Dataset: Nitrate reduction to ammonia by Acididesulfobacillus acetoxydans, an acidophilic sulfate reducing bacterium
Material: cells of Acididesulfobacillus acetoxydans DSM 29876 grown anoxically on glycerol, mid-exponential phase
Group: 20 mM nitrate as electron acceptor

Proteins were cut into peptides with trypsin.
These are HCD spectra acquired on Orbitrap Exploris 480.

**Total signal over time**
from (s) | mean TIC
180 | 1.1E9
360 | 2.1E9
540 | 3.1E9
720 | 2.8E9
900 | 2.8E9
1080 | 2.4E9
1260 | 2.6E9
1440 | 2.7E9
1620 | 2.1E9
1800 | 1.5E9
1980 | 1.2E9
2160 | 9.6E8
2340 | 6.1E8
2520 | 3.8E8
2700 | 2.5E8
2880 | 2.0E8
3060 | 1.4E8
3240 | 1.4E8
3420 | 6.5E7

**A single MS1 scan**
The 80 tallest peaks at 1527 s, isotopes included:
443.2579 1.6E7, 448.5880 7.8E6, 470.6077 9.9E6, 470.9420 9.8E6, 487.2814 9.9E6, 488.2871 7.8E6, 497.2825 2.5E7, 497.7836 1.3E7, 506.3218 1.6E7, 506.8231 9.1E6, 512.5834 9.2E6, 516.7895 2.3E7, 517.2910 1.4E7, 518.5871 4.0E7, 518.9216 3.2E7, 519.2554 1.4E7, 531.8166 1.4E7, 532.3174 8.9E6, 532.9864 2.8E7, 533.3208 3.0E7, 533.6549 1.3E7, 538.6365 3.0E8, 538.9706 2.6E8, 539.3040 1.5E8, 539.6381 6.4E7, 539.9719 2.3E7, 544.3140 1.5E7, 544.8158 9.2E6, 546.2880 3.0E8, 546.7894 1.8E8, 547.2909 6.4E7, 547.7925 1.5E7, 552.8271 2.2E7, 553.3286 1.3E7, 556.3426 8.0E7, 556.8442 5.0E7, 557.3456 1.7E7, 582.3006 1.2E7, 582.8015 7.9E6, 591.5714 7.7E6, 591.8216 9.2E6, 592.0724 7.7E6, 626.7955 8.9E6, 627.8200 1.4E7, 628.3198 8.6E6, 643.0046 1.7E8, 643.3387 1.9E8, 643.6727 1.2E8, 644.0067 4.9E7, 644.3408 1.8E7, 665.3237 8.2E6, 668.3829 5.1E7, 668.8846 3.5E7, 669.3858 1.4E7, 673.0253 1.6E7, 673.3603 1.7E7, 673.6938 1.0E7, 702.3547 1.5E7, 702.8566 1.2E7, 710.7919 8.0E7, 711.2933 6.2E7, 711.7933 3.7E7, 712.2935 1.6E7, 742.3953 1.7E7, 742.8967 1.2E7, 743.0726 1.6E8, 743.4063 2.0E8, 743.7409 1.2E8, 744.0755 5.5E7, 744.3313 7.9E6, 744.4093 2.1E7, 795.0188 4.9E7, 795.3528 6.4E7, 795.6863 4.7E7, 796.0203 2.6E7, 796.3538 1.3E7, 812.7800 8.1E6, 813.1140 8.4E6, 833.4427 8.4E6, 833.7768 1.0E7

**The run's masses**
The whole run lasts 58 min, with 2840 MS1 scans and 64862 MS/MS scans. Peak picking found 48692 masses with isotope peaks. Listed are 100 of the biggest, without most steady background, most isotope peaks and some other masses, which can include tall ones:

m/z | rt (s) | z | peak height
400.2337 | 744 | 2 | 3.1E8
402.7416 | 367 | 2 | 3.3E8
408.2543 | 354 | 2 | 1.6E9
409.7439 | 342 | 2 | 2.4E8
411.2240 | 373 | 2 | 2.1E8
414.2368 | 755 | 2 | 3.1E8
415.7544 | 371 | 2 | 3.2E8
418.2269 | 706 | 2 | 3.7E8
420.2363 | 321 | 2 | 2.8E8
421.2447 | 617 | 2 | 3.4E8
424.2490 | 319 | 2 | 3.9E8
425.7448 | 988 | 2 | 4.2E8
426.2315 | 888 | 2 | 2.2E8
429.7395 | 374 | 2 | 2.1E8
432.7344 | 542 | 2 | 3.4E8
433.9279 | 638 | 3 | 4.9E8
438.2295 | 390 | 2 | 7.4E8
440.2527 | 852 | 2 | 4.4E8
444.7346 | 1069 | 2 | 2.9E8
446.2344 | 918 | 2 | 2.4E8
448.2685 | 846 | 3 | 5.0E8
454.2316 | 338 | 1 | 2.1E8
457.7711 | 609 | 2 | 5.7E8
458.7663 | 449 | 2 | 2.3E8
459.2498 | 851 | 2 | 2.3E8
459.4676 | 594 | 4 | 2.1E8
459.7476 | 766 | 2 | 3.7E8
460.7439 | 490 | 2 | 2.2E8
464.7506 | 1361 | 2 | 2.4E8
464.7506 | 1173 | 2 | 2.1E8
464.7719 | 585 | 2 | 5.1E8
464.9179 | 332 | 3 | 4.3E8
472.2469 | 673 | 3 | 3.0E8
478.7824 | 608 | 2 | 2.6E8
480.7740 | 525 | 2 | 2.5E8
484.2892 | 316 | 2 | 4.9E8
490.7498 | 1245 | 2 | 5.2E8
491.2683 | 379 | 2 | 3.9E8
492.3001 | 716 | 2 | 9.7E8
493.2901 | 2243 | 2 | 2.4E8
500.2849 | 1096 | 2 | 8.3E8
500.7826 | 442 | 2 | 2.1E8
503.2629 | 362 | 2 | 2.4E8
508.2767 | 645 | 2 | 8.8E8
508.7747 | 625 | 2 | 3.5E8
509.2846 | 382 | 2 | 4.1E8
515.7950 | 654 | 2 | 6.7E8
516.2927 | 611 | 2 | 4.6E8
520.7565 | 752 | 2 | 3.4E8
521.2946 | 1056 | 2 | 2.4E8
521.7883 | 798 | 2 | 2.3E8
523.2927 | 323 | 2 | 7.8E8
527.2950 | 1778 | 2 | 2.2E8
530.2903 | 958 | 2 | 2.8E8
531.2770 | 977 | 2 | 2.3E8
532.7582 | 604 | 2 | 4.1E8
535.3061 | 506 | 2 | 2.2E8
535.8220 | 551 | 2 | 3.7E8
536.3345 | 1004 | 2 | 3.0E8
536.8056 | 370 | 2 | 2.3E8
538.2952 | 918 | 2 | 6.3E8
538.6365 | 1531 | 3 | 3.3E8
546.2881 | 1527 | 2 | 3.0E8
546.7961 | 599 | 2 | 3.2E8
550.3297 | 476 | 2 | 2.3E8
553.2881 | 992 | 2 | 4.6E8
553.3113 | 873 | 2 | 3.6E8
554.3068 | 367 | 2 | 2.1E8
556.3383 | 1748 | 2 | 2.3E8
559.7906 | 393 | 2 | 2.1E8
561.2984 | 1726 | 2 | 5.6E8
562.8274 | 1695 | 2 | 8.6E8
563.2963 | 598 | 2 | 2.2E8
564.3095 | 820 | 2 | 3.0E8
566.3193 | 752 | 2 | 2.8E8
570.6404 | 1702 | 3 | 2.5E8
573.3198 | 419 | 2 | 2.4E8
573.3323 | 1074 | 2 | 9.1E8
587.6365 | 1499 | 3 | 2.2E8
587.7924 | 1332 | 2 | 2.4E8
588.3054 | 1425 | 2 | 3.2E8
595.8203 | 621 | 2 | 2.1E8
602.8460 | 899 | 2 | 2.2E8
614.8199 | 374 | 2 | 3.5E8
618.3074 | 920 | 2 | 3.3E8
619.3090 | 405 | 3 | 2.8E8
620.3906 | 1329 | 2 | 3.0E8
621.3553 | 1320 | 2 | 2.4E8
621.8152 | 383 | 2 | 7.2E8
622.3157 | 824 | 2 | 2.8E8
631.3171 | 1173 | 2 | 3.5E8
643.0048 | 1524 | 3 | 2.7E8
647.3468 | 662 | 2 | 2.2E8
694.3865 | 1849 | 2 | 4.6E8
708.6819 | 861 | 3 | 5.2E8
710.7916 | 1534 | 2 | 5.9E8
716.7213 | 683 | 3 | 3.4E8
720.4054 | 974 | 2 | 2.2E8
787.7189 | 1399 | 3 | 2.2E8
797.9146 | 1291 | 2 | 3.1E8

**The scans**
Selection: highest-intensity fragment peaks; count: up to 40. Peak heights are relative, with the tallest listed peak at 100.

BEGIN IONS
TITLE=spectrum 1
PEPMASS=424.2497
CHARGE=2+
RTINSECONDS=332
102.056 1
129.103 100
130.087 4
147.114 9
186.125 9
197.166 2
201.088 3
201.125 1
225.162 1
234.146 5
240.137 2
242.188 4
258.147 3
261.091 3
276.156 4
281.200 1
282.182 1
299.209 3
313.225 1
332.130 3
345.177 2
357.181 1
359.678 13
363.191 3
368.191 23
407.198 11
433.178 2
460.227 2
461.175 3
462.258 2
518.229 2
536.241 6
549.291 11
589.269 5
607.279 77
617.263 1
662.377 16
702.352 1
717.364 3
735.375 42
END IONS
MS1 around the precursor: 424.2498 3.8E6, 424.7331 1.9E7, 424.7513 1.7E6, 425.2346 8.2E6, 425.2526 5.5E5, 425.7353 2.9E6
What it could be:
  GKISVESK (99%)
Protein: Malate dehydrogenase (Oxaloacetate-decarboxylating) (DEACI_2825, A0A8S0XCG2)
Interpreted peaks: 129.10 y1-H2O+, 662.38 y6+, 549.29 y5+, 186.13 b2+, 147.11 y1+, 234.15 y2+, 130.09 y1-NH3+, 299.21 b3+, 363.19 y3+, 345.18 y3-H2O+, 462.26 y4+, 281.20 b3-H2O+, 282.18 b3-NH3+, 102.06 imm. E
Likely also present: IKAEMEK (2+), giving 242.19 b2+, 276.16 y2+, 313.23 b3+, 407.20 y3+, 536.24 y4+, 607.28 y5+, 702.35 b6+, 735.38 y6+

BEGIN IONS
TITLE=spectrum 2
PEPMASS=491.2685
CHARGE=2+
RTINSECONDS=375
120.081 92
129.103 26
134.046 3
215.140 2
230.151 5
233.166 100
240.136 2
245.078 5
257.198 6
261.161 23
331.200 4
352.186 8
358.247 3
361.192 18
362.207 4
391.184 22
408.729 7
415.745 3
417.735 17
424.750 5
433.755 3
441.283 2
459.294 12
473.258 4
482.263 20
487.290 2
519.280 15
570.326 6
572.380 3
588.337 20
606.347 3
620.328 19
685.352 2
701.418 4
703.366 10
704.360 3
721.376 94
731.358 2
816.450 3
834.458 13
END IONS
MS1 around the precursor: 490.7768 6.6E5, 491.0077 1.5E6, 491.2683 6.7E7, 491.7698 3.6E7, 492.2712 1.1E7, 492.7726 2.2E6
What it could be:
  FLTTKKED (99%)
Protein: Small ribosomal subunit protein bS6 (rpsF, A0A8S0X354)
Interpreted peaks: 233.17 a2+, 721.38 y6+, 120.08 imm. F, 261.16 b2+, 391.18 y3+, 482.26 prec-H2O++, 620.33 y5+, 361.19 y6++, 417.74 y7++, 519.28 y4+, 834.46 y7+, 459.29 TTKK internal, 703.37 y6-H2O+, 352.19 y6-H2O++, 408.73 y7-H2O++, 257.20 KK internal, 424.75 b7++, 230.15 TK internal, 245.08 y2-H2O+, 331.20 TTK internal, 362.21 b3+, 134.05 y1+, 816.45 y7-H2O+, 415.75 b7-H2O++, 358.25 TKK internal, 215.14 LT internal, 487.29 TKKE internal

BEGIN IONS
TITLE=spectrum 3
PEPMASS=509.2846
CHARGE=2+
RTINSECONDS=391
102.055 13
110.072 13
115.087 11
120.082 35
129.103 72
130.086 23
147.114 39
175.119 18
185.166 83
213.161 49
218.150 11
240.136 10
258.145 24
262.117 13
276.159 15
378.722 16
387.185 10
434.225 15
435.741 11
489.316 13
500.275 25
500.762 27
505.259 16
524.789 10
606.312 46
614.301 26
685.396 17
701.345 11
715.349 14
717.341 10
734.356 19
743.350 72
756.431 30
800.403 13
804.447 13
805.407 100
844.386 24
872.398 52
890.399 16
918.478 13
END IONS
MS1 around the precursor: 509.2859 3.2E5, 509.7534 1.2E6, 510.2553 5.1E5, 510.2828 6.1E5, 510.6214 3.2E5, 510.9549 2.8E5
What it could be:
  VLAQTASEAK (99%)
Protein: Flotillin, C-terminal domain protein (DEACI_0823, A0A8S0WWC2)
Interpreted peaks: 805.41 y8+, 185.17 a2+, 129.10 y1-H2O+, 213.16 b2+, 606.31 y6+, 147.11 y1+, 500.76 prec-NH3++, 500.28 prec-H2O++, 130.09 y1-NH3+, 734.36 y7+, 505.26 y5+, 434.23 y4+, 102.06 imm. E, 800.40 b8+, 918.48 y9+, 218.15 y2+, 717.34 y7-NH3+

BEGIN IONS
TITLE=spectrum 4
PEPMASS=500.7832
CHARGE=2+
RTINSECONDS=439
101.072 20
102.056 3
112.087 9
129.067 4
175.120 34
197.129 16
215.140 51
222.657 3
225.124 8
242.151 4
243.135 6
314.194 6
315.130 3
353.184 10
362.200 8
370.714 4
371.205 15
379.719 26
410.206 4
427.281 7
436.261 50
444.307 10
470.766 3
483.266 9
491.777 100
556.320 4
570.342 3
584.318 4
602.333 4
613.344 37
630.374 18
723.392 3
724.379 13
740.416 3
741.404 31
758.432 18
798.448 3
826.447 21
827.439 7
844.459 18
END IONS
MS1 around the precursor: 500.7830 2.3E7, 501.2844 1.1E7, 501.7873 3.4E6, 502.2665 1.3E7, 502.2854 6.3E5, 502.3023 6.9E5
What it could be:
  EIQGELRR (99%)
Protein: Uroporphyrinogen decarboxylase (URO-D) (DEACI_2562, A0A8S0X5Z3)
Interpreted peaks: 491.78 prec-H2O++, 215.14 a2+, 436.26 y7++, 613.34 y5-NH3+, 175.12 y1+, 741.40 y6-NH3+, 379.72 y6++, 826.45 b7+, 101.07 imm. Q, 758.43 y6+, 630.37 y5+, 371.21 y6-NH3++, 444.31 y3+, 353.18 b3-H2O+, 112.09 imm. R-NH3, 225.12 b2-H2O+, 427.28 y3-NH3+, 243.14 b2+, 314.19 y2-NH3+, 556.32 y4-NH3+, 242.15 IQ internal, 370.71 y6-H2O++, 410.21 b4-H2O+, 740.42 y6-H2O+, 315.13 QGE internal, 798.45 a7+, 102.06 a1+

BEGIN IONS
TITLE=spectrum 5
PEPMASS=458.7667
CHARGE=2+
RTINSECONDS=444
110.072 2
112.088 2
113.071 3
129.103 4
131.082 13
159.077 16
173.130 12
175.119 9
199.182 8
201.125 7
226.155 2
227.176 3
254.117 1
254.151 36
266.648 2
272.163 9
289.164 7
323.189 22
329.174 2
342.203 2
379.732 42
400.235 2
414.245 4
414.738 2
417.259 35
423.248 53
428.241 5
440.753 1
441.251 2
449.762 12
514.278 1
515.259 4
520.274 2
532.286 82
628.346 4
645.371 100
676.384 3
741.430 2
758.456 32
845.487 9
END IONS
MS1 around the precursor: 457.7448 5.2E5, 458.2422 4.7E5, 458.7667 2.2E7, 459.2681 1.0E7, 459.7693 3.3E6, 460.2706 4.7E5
What it could be:
  ASLLDKNR (99%)
Protein: Methylenetetrahydrofolate reductase (DEACI_0514, A0A8S0X389)
Interpreted peaks: 645.37 y5+, 532.29 y4+, 423.25 y7++, 379.73 y6++, 254.15 b3-H2O+, 417.26 y3+, 758.46 y6+, 323.19 y5++, 159.08 b2+, 131.08 a2+, 449.76 prec-H2O++, 173.13 SL-CO internal, 272.16 b3+, 845.49 y7+, 175.12 y1+, 199.18 LL-CO internal, 201.13 SL internal, 289.16 y2+, 515.26 y4-NH3+, 414.25 y7-H2O++, 628.35 y5-NH3+, 227.18 LL internal, 414.74 y7-NH3++, 112.09 imm. R-NH3, 266.65 y4++, 342.20 LLD internal, 400.24 y3-NH3+, 741.43 y6-NH3+, 514.28 y4-H2O+

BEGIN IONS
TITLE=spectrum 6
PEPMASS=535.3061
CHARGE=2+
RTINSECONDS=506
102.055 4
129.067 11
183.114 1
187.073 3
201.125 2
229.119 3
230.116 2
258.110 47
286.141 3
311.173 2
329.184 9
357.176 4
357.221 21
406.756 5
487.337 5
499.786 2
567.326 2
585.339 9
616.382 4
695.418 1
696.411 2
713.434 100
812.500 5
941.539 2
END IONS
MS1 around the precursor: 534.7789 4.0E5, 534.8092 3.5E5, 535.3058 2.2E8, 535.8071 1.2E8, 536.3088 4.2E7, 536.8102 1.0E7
What it could be:
  AGEVPEAIRK (99%)
Protein: Small ribosomal subunit protein uS5 (rpsE, A0A8S0W1Z3)
Interpreted peaks: 713.43 y6+, 258.11 b3+, 357.22 y6++, 129.07 b2+, 329.18 a4+, 406.76 y7++, 812.50 y7+, 487.34 y4+, 102.06 imm. E, 357.18 b4+, 616.38 y5+, 229.12 EV internal, 286.14 GEV internal, 187.07 GE internal, 696.41 y6-NH3+, 201.13 EV-CO internal, 230.12 a3+, 567.33 PEAIR internal, 499.79 y9++, 941.54 y8+, 695.42 y6-H2O+

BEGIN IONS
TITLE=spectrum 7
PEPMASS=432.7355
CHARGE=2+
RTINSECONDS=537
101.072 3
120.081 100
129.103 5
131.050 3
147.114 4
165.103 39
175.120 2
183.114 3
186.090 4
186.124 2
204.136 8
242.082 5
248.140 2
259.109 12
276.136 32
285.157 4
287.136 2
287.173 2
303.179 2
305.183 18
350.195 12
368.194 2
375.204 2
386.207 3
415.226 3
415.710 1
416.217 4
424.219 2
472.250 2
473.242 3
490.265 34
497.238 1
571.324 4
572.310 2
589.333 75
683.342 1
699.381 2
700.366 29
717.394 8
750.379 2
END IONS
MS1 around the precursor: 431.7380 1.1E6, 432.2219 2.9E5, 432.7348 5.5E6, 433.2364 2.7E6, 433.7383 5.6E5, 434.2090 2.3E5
What it could be:
  FQVGQTGK (99%)
Protein: Electron transfer flavoprotein subunit alpha (DEACI_0460, A0A8S0WVS4)
Interpreted peaks: 120.08 imm. F, 589.33 y6+, 490.27 y5+, 276.14 b2+, 700.37 y7-NH3+, 305.18 y3+, 350.20 y7-H2O++, 259.11 b2-NH3+, 204.14 y2+, 717.39 y7+, 129.10 y1-H2O+, 571.32 y6-H2O+, 147.11 y1+, 186.09 GQ internal, 285.16 QVG internal, 416.22 y4-NH3+, 101.07 imm. Q, 473.24 y5-NH3+, 386.21 VGQT internal, 248.14 a2+, 572.31 y6-NH3+, 424.22 prec-NH3++, 699.38 y7-H2O+, 186.12 y2-H2O+, 472.25 y5-H2O+, 375.20 b3+, 287.17 y3-H2O+, 287.14 GQT internal

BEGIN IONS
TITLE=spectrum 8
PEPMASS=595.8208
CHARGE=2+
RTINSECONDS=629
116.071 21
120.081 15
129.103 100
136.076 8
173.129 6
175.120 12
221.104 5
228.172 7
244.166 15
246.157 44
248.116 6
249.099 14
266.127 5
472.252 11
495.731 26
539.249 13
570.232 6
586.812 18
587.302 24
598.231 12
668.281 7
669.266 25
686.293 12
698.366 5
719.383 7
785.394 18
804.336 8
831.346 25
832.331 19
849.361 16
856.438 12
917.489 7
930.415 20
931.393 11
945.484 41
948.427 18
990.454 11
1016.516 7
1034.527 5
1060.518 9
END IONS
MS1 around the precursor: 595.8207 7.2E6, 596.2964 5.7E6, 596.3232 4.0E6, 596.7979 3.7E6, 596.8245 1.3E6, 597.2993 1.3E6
What it could be:
  LGFASSRPEAR (90%)
Protein: Small ribosomal subunit protein uS4 (rpsD, A0A8S0XVB0)
Interpreted peaks: 246.16 y2+, 945.48 b9+, 587.30 prec-NH3++, 586.81 prec-H2O++, 785.39 y7-NH3+, 120.08 imm. F, 856.44 y8-NH3+, 175.12 y1+, 472.25 y4+, 1060.52 y10-NH3+, 917.49 a9+, 719.38 b7+, 1016.52 b10+, 698.37 y6-NH3+

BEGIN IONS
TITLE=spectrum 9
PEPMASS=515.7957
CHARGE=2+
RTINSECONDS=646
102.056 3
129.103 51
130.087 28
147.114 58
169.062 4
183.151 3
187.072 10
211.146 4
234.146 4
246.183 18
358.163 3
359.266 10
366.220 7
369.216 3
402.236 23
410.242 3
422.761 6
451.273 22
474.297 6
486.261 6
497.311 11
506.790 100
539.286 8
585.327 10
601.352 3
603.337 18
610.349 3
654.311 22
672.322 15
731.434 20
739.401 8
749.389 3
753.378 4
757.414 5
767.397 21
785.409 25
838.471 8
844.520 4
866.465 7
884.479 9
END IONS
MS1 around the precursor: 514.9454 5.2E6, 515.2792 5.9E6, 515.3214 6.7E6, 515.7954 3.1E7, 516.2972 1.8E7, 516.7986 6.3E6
What it could be:
  EGLKEDIVK (99%)
Protein: Hydroxylamine reductase (hcp, A0A8S0W699)
Interpreted peaks: 506.79 prec-H2O++, 147.11 y1+, 129.10 y1-H2O+, 130.09 y1-NH3+, 785.41 b7+, 451.27 y8++, 654.31 b6-H2O+, 767.40 b7-H2O+, 731.43 y6+, 603.34 y5+, 246.18 y2+, 672.32 b6+, 585.33 y5-H2O+, 359.27 y3+, 187.07 b2+, 884.48 b8+, 539.29 b5-H2O+, 866.47 b8-H2O+, 366.22 y6++, 486.26 LKED internal, 474.30 y4+, 422.76 y7++, 757.41 a7+, 844.52 y7+, 169.06 b2-H2O+, 410.24 b4-H2O+, 358.16 EDI internal, 102.06 a1+

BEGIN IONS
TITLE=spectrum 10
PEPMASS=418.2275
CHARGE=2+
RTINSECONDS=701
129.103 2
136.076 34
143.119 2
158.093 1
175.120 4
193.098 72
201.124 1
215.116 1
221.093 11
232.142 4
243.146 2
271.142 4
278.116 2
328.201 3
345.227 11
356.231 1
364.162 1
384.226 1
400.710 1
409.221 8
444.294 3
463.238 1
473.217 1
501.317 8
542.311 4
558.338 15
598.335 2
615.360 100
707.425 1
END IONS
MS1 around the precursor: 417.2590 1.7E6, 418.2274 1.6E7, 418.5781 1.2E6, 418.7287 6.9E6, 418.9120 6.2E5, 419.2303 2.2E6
What it could be:
  GYGGGVIGR (99%)
Protein: Sulfite reductase (NADPH) (DEACI_0668, A0A8S0W6P1)
Interpreted peaks: 615.36 y7+, 193.10 a2+, 136.08 imm. Y, 558.34 y6+, 221.09 b2+, 345.23 y3+, 409.22 prec-H2O++, 501.32 y5+, 232.14 y2+, 175.12 y1+, 271.14 GGGV internal, 444.29 y4+, 328.20 y3-NH3+, 278.12 b3+, 598.34 y7-NH3+, 215.12 y2-NH3+, 473.22 b6-H2O+, 158.09 y1-NH3+

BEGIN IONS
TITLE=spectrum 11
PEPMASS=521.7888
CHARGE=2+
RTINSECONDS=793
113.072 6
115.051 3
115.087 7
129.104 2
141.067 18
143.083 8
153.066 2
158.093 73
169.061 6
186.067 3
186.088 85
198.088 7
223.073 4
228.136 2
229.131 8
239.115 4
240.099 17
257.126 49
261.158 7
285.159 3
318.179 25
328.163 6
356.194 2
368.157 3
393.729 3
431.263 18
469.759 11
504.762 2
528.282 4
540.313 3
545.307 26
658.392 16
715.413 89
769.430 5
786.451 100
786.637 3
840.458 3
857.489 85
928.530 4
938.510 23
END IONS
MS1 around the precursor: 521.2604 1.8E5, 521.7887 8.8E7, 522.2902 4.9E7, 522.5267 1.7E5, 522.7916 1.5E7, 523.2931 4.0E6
What it could be:
  NAAAGLNLGGGK (99%)
Protein: Leucine dehydrogenase (DEACI_2530, A0A8S0WGR4)
Interpreted peaks: 786.45 y9+, 715.41 y8+, 186.09 b2+, 857.49 y10+, 158.09 a2+, 257.13 b3+, 545.31 y6+, 318.18 y4+, 431.26 y5+, 240.10 b3-NH3+, 658.39 y7+, 229.13 a3+, 143.08 AA internal, 261.16 y3+, 115.09 AA-CO internal, 328.16 b4+, 169.06 b2-NH3+, 769.43 y9-NH3+, 528.28 y6-NH3+, 239.12 b3-H2O+, 928.53 y11+, 285.16 GLN internal, 840.46 y10-NH3+, 393.73 y9++, 368.16 b5-NH3+, 115.05 GG internal, 129.10 y1-H2O+, 228.14 LN internal, 356.19 AGLN internal

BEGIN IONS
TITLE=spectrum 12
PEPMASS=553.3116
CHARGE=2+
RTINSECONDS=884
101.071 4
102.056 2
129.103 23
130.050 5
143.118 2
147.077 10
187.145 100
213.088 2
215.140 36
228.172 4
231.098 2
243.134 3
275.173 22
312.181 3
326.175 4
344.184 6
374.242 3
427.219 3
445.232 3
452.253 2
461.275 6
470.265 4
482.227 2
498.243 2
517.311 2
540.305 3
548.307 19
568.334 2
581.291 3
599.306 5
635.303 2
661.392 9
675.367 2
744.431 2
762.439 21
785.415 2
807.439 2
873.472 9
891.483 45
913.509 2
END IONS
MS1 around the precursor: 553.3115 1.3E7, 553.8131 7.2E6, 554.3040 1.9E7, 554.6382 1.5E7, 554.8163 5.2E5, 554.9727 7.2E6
What it could be:
  TLETLSSVKQ (99%)
Protein: Sulfite reductase (NADPH) (DEACI_1836, A0A8S0VWS6)
Interpreted peaks: 187.15 a2+, 891.48 y8+, 215.14 b2+, 275.17 y2+, 762.44 y7+, 548.31 y5+, 147.08 y1+, 661.39 y6+, 873.47 y8-H2O+, 344.18 b3+, 461.28 y4+, 130.05 y1-NH3+, 326.18 b3-H2O+, 101.07 imm. Q, 228.17 VK internal, 374.24 y3+, 243.13 LE internal, 445.23 b4+, 427.22 b4-H2O+, 540.31 b5-H2O+, 231.10 ET internal, 213.09 ET-H2O internal, 102.06 imm. E, 744.43 y7-H2O+

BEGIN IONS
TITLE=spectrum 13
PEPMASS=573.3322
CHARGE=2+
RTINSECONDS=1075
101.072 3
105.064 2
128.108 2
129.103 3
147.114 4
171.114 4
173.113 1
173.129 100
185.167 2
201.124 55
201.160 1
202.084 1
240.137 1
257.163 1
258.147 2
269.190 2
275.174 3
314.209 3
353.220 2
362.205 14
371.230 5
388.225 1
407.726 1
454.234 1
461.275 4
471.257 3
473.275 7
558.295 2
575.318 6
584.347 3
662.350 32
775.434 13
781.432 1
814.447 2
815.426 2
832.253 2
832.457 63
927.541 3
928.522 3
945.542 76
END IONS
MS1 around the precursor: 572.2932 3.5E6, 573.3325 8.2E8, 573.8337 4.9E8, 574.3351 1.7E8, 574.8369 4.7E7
What it could be:
  TVLGLSNVSQK (99%)
Protein: Dihydropteroate synthase, DHPS (DEACI_1300, A0A8S0XC08)
Interpreted peaks: 173.13 a2+, 945.54 y9+, 832.46 y8+, 201.12 b2+, 662.35 y6+, 362.21 y3+, 775.43 y7+, 473.28 y9++, 575.32 y5+, 371.23 b4+, 461.28 y4+, 147.11 y1+, 171.11 LG internal, 101.07 imm. Q, 928.52 y9-NH3+, 129.10 y1-H2O+, 275.17 y2+, 314.21 b3+, 353.22 b4-H2O+, 258.15 y2-NH3+, 815.43 y8-NH3+, 558.30 y5-NH3+, 814.45 y8-H2O+, 388.23 y7++, 202.08 SN internal, 257.16 y2-H2O+, 407.73 y8-H2O++

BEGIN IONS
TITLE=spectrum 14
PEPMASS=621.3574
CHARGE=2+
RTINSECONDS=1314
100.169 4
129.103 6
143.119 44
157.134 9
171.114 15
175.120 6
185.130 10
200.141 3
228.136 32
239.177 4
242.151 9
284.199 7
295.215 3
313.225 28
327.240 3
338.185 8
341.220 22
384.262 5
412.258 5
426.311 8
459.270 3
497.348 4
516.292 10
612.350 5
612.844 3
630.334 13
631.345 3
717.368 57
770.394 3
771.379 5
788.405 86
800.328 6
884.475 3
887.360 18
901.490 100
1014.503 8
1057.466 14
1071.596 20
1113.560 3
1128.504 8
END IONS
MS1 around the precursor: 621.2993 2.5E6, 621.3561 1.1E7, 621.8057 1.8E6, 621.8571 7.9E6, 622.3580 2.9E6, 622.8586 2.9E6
What it could be:
  GIGILASNGGNIR (99%)
Protein: 1,3-propanediol dehydrogenase (DEACI_0773, A0A8S0VVU0)
Interpreted peaks: 901.49 y9+, 788.41 y8+, 717.37 y7+, 143.12 a2+, 228.14 b3+, 313.23 a4+, 341.22 b4+, 1071.60 y11+, 171.11 b2+, 630.33 y6+, 516.29 y5+, 284.20 IGI internal, 175.12 y1+, 771.38 y8-NH3+, 612.35 prec-H2O++, 200.14 a3+, 612.84 prec-NH3++, 770.39 y8-H2O+, 459.27 y4+
Likely also present: IAGLSSEMDYR (2+), giving 185.13 b2+, 242.15 b3+, 338.19 y2+, 800.33 y6+, 887.36 y7+, 1057.47 y9+, 1128.50 y10+

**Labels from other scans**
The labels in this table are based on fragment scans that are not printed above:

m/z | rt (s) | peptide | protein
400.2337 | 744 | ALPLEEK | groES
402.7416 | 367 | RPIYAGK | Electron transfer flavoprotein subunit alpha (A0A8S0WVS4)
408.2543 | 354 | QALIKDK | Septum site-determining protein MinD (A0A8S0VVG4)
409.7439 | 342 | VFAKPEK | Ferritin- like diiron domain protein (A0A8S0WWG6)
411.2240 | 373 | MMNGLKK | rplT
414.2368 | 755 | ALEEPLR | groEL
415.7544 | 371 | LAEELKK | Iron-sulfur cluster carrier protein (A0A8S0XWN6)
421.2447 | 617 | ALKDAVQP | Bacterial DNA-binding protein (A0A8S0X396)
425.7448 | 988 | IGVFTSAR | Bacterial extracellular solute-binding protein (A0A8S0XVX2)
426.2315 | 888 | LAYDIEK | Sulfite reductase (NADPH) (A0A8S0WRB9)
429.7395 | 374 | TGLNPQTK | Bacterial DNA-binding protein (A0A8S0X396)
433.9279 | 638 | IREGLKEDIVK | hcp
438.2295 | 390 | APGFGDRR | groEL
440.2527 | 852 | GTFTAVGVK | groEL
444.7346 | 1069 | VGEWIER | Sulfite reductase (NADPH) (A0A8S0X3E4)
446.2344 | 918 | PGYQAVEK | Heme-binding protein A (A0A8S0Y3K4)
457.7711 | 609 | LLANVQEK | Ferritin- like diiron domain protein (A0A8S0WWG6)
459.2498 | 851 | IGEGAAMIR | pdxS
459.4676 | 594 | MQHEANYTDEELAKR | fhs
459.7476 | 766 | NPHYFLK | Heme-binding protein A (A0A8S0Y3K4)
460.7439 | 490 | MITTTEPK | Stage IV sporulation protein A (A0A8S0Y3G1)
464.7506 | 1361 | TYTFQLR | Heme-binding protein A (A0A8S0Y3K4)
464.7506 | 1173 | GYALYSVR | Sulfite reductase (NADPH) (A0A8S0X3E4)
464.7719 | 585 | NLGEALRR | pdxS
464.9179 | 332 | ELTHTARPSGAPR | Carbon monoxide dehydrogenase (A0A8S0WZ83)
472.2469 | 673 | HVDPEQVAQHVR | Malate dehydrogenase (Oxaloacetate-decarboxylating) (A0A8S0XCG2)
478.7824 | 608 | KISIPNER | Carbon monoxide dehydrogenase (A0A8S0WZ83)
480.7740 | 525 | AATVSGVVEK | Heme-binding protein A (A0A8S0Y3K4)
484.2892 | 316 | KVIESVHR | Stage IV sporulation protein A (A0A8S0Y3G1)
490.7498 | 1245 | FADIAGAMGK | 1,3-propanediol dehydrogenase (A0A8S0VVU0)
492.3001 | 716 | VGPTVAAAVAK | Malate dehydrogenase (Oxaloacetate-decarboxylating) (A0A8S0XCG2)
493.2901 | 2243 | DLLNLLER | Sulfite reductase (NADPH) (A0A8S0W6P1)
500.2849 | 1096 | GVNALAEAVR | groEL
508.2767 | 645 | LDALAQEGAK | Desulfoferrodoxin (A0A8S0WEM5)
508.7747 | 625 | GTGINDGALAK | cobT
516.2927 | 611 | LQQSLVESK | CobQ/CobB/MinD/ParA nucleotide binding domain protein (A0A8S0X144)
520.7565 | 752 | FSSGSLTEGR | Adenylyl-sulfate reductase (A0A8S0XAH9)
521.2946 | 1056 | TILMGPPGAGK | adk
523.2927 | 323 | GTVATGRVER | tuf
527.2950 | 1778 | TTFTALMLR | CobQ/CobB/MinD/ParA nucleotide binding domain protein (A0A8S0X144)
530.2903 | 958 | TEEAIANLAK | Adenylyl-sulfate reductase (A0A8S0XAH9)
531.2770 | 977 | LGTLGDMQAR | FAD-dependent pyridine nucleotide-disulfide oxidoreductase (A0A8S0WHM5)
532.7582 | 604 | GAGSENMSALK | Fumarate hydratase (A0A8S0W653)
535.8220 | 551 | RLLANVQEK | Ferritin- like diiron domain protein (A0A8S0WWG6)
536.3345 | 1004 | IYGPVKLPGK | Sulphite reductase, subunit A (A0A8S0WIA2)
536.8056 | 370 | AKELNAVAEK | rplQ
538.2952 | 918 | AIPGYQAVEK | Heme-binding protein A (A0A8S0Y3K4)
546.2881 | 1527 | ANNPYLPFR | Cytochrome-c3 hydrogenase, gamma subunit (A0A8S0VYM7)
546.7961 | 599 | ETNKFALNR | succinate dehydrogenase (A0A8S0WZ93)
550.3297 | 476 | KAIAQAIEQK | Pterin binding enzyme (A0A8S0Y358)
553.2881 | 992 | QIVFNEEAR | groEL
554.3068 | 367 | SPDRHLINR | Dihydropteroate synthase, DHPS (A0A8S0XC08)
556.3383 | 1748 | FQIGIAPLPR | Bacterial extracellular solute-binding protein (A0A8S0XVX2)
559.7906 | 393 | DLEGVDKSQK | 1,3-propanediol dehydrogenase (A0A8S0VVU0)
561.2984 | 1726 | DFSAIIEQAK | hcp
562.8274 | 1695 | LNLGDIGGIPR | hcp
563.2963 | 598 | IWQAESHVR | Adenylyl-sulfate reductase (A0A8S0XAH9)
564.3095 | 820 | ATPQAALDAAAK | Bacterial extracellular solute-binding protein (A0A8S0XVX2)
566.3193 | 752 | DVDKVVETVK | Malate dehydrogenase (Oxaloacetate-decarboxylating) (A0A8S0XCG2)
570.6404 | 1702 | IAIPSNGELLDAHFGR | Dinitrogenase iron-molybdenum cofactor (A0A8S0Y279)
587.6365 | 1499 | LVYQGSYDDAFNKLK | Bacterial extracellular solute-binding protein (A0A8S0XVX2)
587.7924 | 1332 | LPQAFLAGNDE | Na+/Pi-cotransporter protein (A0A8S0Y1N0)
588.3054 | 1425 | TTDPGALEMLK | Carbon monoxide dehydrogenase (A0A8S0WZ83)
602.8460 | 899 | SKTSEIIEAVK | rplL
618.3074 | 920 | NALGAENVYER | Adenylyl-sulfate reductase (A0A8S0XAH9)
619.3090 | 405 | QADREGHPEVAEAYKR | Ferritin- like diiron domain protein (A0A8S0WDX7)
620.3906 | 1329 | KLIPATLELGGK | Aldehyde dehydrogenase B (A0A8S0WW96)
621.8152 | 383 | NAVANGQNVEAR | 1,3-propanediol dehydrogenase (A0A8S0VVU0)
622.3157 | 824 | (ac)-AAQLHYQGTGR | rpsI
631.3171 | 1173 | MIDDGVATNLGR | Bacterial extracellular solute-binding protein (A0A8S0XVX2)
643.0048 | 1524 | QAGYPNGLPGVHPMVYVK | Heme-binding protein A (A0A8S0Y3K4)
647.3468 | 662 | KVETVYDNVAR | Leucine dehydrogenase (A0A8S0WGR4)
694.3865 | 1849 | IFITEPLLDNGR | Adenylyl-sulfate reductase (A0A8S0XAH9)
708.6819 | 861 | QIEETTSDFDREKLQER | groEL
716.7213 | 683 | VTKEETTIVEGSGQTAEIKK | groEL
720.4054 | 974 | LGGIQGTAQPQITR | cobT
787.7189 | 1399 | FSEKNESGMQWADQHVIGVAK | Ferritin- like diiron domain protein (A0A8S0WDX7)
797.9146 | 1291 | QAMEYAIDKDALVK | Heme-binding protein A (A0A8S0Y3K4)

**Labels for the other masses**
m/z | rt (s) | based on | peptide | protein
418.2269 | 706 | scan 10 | GYGGGVIGR | Sulfite reductase (NADPH) (A0A8S0W6P1)
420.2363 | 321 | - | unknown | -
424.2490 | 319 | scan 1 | GKISVESK | Malate dehydrogenase (Oxaloacetate-decarboxylating) (A0A8S0XCG2)
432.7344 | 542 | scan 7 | FQVGQTGK | Electron transfer flavoprotein subunit alpha (A0A8S0WVS4)
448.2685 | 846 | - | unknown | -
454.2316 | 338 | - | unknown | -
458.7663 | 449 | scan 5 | ASLLDKNR | Methylenetetrahydrofolate reductase (A0A8S0X389)
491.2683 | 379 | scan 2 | FLTTKKED | rpsF
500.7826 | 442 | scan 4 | EIQGELRR | Uroporphyrinogen decarboxylase (URO-D) (A0A8S0X5Z3)
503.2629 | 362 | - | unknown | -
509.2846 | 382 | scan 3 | VLAQTASEAK | Flotillin, C-terminal domain protein (A0A8S0WWC2)
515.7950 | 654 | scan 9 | EGLKEDIVK | hcp
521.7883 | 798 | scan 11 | NAAAGLNLGGGK | Leucine dehydrogenase (A0A8S0WGR4)
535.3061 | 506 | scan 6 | AGEVPEAIRK | rpsE
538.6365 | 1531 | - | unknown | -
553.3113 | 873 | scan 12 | TLETLSSVKQ | Sulfite reductase (NADPH) (A0A8S0VWS6)
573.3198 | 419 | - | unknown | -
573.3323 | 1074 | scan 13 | TVLGLSNVSQK | Dihydropteroate synthase, DHPS (A0A8S0XC08)
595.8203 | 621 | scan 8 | LGFASSRPEAR | rpsD
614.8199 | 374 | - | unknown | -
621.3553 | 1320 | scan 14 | GIGILASNGGNIR | 1,3-propanediol dehydrogenase (A0A8S0VVU0)
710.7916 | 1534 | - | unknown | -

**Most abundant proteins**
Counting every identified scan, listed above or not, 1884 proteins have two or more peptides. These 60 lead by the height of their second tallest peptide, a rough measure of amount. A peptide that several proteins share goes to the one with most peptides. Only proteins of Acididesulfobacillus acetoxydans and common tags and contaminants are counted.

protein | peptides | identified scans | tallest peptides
Chaperonin GroEL (groEL, A0A8S0XW11) | 79 | 757 | 8.3E8 7.4E8 5.2E8
Hydroxylamine reductase (hcp, A0A8S0W699) | 46 | 569 | 8.6E8 6.7E8 5.6E8
1,3-propanediol dehydrogenase (DEACI_0773, A0A8S0VVU0) | 19 | 85 | 7.2E8 5.2E8 2.4E8
Malate dehydrogenase (Oxaloacetate-decarboxylating) (DEACI_2825, A0A8S0XCG2) | 36 | 193 | 9.7E8 3.9E8 3.0E8
Heme-binding protein A (DEACI_2838, A0A8S0Y3K4) | 47 | 262 | 6.3E8 3.7E8 3.1E8
Ferritin- like diiron domain protein (DEACI_0923, A0A8S0WWG6) | 22 | 65 | 5.7E8 3.7E8 2.4E8
Bacterial extracellular solute-binding protein (DEACI_1310, A0A8S0XVX2) | 44 | 165 | 4.2E8 3.5E8 3.0E8
Adenylyl-sulfate reductase (DEACI_0465, A0A8S0XAH9) | 50 | 217 | 4.6E8 3.4E8 3.3E8
Electron transfer flavoprotein subunit alpha (DEACI_0460, A0A8S0WVS4) | 22 | 99 | 3.4E8 3.3E8 1.3E8
Carbon monoxide dehydrogenase (DEACI_1305, A0A8S0WZ83) | 40 | 329 | 4.3E8 3.2E8 2.6E8
Sulfite reductase (NADPH) (DEACI_0668, A0A8S0W6P1) | 25 | 130 | 3.7E8 2.4E8 1.4E8
Pyridoxal 5'-phosphate synthase subunit PdxS (pdxS, A0A8S0XAI0) | 21 | 48 | 5.1E8 2.3E8 1.3E8
Ferritin- like diiron domain protein (DEACI_0288, A0A8S0WDX7) | 20 | 273 | 2.8E8 2.2E8 1.5E8
Stage IV sporulation protein A (DEACI_2607, A0A8S0Y3G1) | 45 | 235 | 4.9E8 2.2E8 2.1E8
CobQ/CobB/MinD/ParA nucleotide binding domain protein (DEACI_0223, A0A8S0X144) | 23 | 231 | 4.6E8 2.2E8 1.4E8
Nicotinate-nucleotide--dimethylbenzimidazole phosphoribosyltransferase (cobT, A0A8S0XBY8) | 18 | 82 | 3.5E8 2.2E8 8.6E7
Leucine dehydrogenase (DEACI_2530, A0A8S0WGR4) | 27 | 68 | 2.3E8 2.2E8 1.2E8
Sulfite reductase (NADPH) (DEACI_0669, A0A8S0X3E4) | 35 | 179 | 2.9E8 2.1E8 2.0E8
Bacterial DNA-binding protein (DEACI_0534, A0A8S0X396) | 14 | 141 | 3.4E8 2.1E8 5.6E7
Dihydropteroate synthase, DHPS (DEACI_1300, A0A8S0XC08) | 23 | 81 | 9.1E8 2.1E8 1.9E8
Co-chaperonin GroES (groES, A0A8S0XB40) | 21 | 95 | 3.1E8 2.0E8 1.7E8
Elongation factor Tu (tuf, A0A8S0W6T7) | 27 | 249 | 7.8E8 1.9E8 1.3E8
succinate dehydrogenase (DEACI_2530, A0A8S0X5Q6) | 46 | 199 | 2.1E8 1.9E8 1.1E8
Methylenetetrahydrofolate reductase (DEACI_0514, A0A8S0X389) | 30 | 179 | 2.3E8 1.8E8 7.6E7
Pterin binding enzyme (DEACI_0769, A0A8S0Y358) | 17 | 111 | 2.3E8 1.8E8 1.5E8
Small ribosomal subunit protein uS4 (rpsD, A0A8S0XVB0) | 13 | 56 | 2.1E8 1.8E8 8.9E7
Electron transfer flavoprotein subunit beta (DEACI_0459, A0A8S0X370) | 21 | 113 | 1.9E8 1.7E8 1.2E8
Aldehyde dehydrogenase B (DEACI_0771, A0A8S0WW96) | 40 | 199 | 3.0E8 1.6E8 1.5E8
Extracellular ligand-binding receptor (DEACI_0435, A0A8S0XAH4) | 18 | 89 | 1.6E8 1.6E8 9.6E7
Desulfoferrodoxin (DEACI_0924, A0A8S0WEM5) | 11 | 70 | 8.8E8 1.6E8 8.2E7
Glyceraldehyde-3-phosphate dehydrogenase (DEACI_2591, A0A8S0X5T8) | 27 | 196 | 1.6E8 1.5E8 1.4E8
Sulfite reductase (NADPH) (DEACI_4027, A0A8S0WRB9) | 22 | 67 | 2.2E8 1.5E8 1.1E8
Large ribosomal subunit protein uL5 (rplE, A0A8S0VVW0) | 15 | 39 | 1.5E8 1.5E8 5.9E7
Sulphite reductase, subunit A (DEACI_4025, A0A8S0WIA2) | 22 | 74 | 3.0E8 1.4E8 4.5E7
succinate dehydrogenase (DEACI_2531, A0A8S0WZ93) | 19 | 47 | 3.2E8 1.4E8 7.2E7
Dimethyl sulfoxide reductase DmsA (DEACI_1722, A0A8S0WHC7) | 44 | 218 | 1.9E8 1.3E8 1.2E8
Basic membrane protein (DEACI_0588, A0A8S0XX55) | 20 | 51 | 1.5E8 1.3E8 1.2E8
Large ribosomal subunit protein uL18 (rplR, A0A8S0XVA5) | 4 | 6 | 1.7E8 1.3E8 7.4E7
CO dehydrogenase/acetyl-CoA synthase delta subunit, TIM barrel (DEACI_1303, A0A8S0VXF1) | 38 | 204 | 1.4E8 1.2E8 1.1E8
Sulfite reductase (NADPH) (DEACI_1836, A0A8S0VWS6) | 30 | 203 | 3.6E8 1.2E8 6.5E7
Chaperone protein DnaK (dnaK, A0A8S0WDN3) | 37 | 120 | 1.9E8 1.2E8 9.9E7
Protein FixC (DEACI_2543, A0A8S0VXG4) | 24 | 84 | 1.4E8 1.2E8 5.8E7
Global transcriptional regulator CodY (codY, A0A8S0XCK3) | 15 | 47 | 1.6E8 1.2E8 1.1E8
Electron transfer flavoprotein small subunit (DEACI_2541, A0A8S0WZA0) | 37 | 147 | 1.1E8 1.1E8 8.1E7
CO-methylating acetyl-CoA synthase (DEACI_1304, A0A8S0WGF2) | 45 | 141 | 1.2E8 1.1E8 1.1E8
ATP synthase subunit beta (atpD, A0A8S0XAE2) | 23 | 90 | 1.1E8 1.1E8 1.0E8
Phosphoglycerate kinase (pgk, A0A8S0WDY2) | 28 | 79 | 1.2E8 1.1E8 6.3E7
N-acyl-L-amino acid amidohydrolase (DEACI_0801, A0A8S0X6S2) | 16 | 57 | 1.8E8 1.1E8 3.7E7
Bifunctional protein FolD (folD, A0A8S0WGR9) | 13 | 45 | 1.4E8 1.1E8 7.4E7
PRC-barrel domain protein (DEACI_0527, A0A8S0VVP1) | 20 | 43 | 1.2E8 1.1E8 8.2E7
CBS domain protein (DEACI_0430, A0A8S0WVR3) | 8 | 41 | 1.2E8 1.1E8 1.5E7
Small ribosomal subunit protein bS16 (rpsP, A0A8S0Y430) | 7 | 30 | 1.6E8 1.1E8 5.9E6
Small ribosomal subunit protein uS15 (rpsO, A0A8S0VY29) | 9 | 22 | 1.2E8 1.1E8 1.6E7
S-adenosylmethionine synthase (metK, A0A8S0X6W3) | 16 | 95 | 1.5E8 1.0E8 2.6E7
Putative K(+)-stimulated pyrophosphate-energized sodium pump (hppA, A0A8S0VVN1) | 15 | 33 | 1.5E8 1.0E8 4.4E7
Small ribosomal subunit protein uS9 (rpsI, A0A8S0W201) | 15 | 31 | 2.8E8 1.0E8 6.2E7
Flotillin, C-terminal domain protein (DEACI_0823, A0A8S0WWC2) | 42 | 81 | 4.1E8 9.9E7 5.7E7
Small ribosomal subunit protein uS2 (rpsB, A0A8S0Y3Y4) | 19 | 80 | 1.2E8 9.8E7 4.2E7
Cupin domain protein (DEACI_0772, A0A8S0W3G4) | 11 | 28 | 1.2E8 9.8E7 5.3E6
Formate--tetrahydrofolate ligase (fhs, A0A8S0VVP6) | 45 | 413 | 2.1E8 9.7E7 9.3E7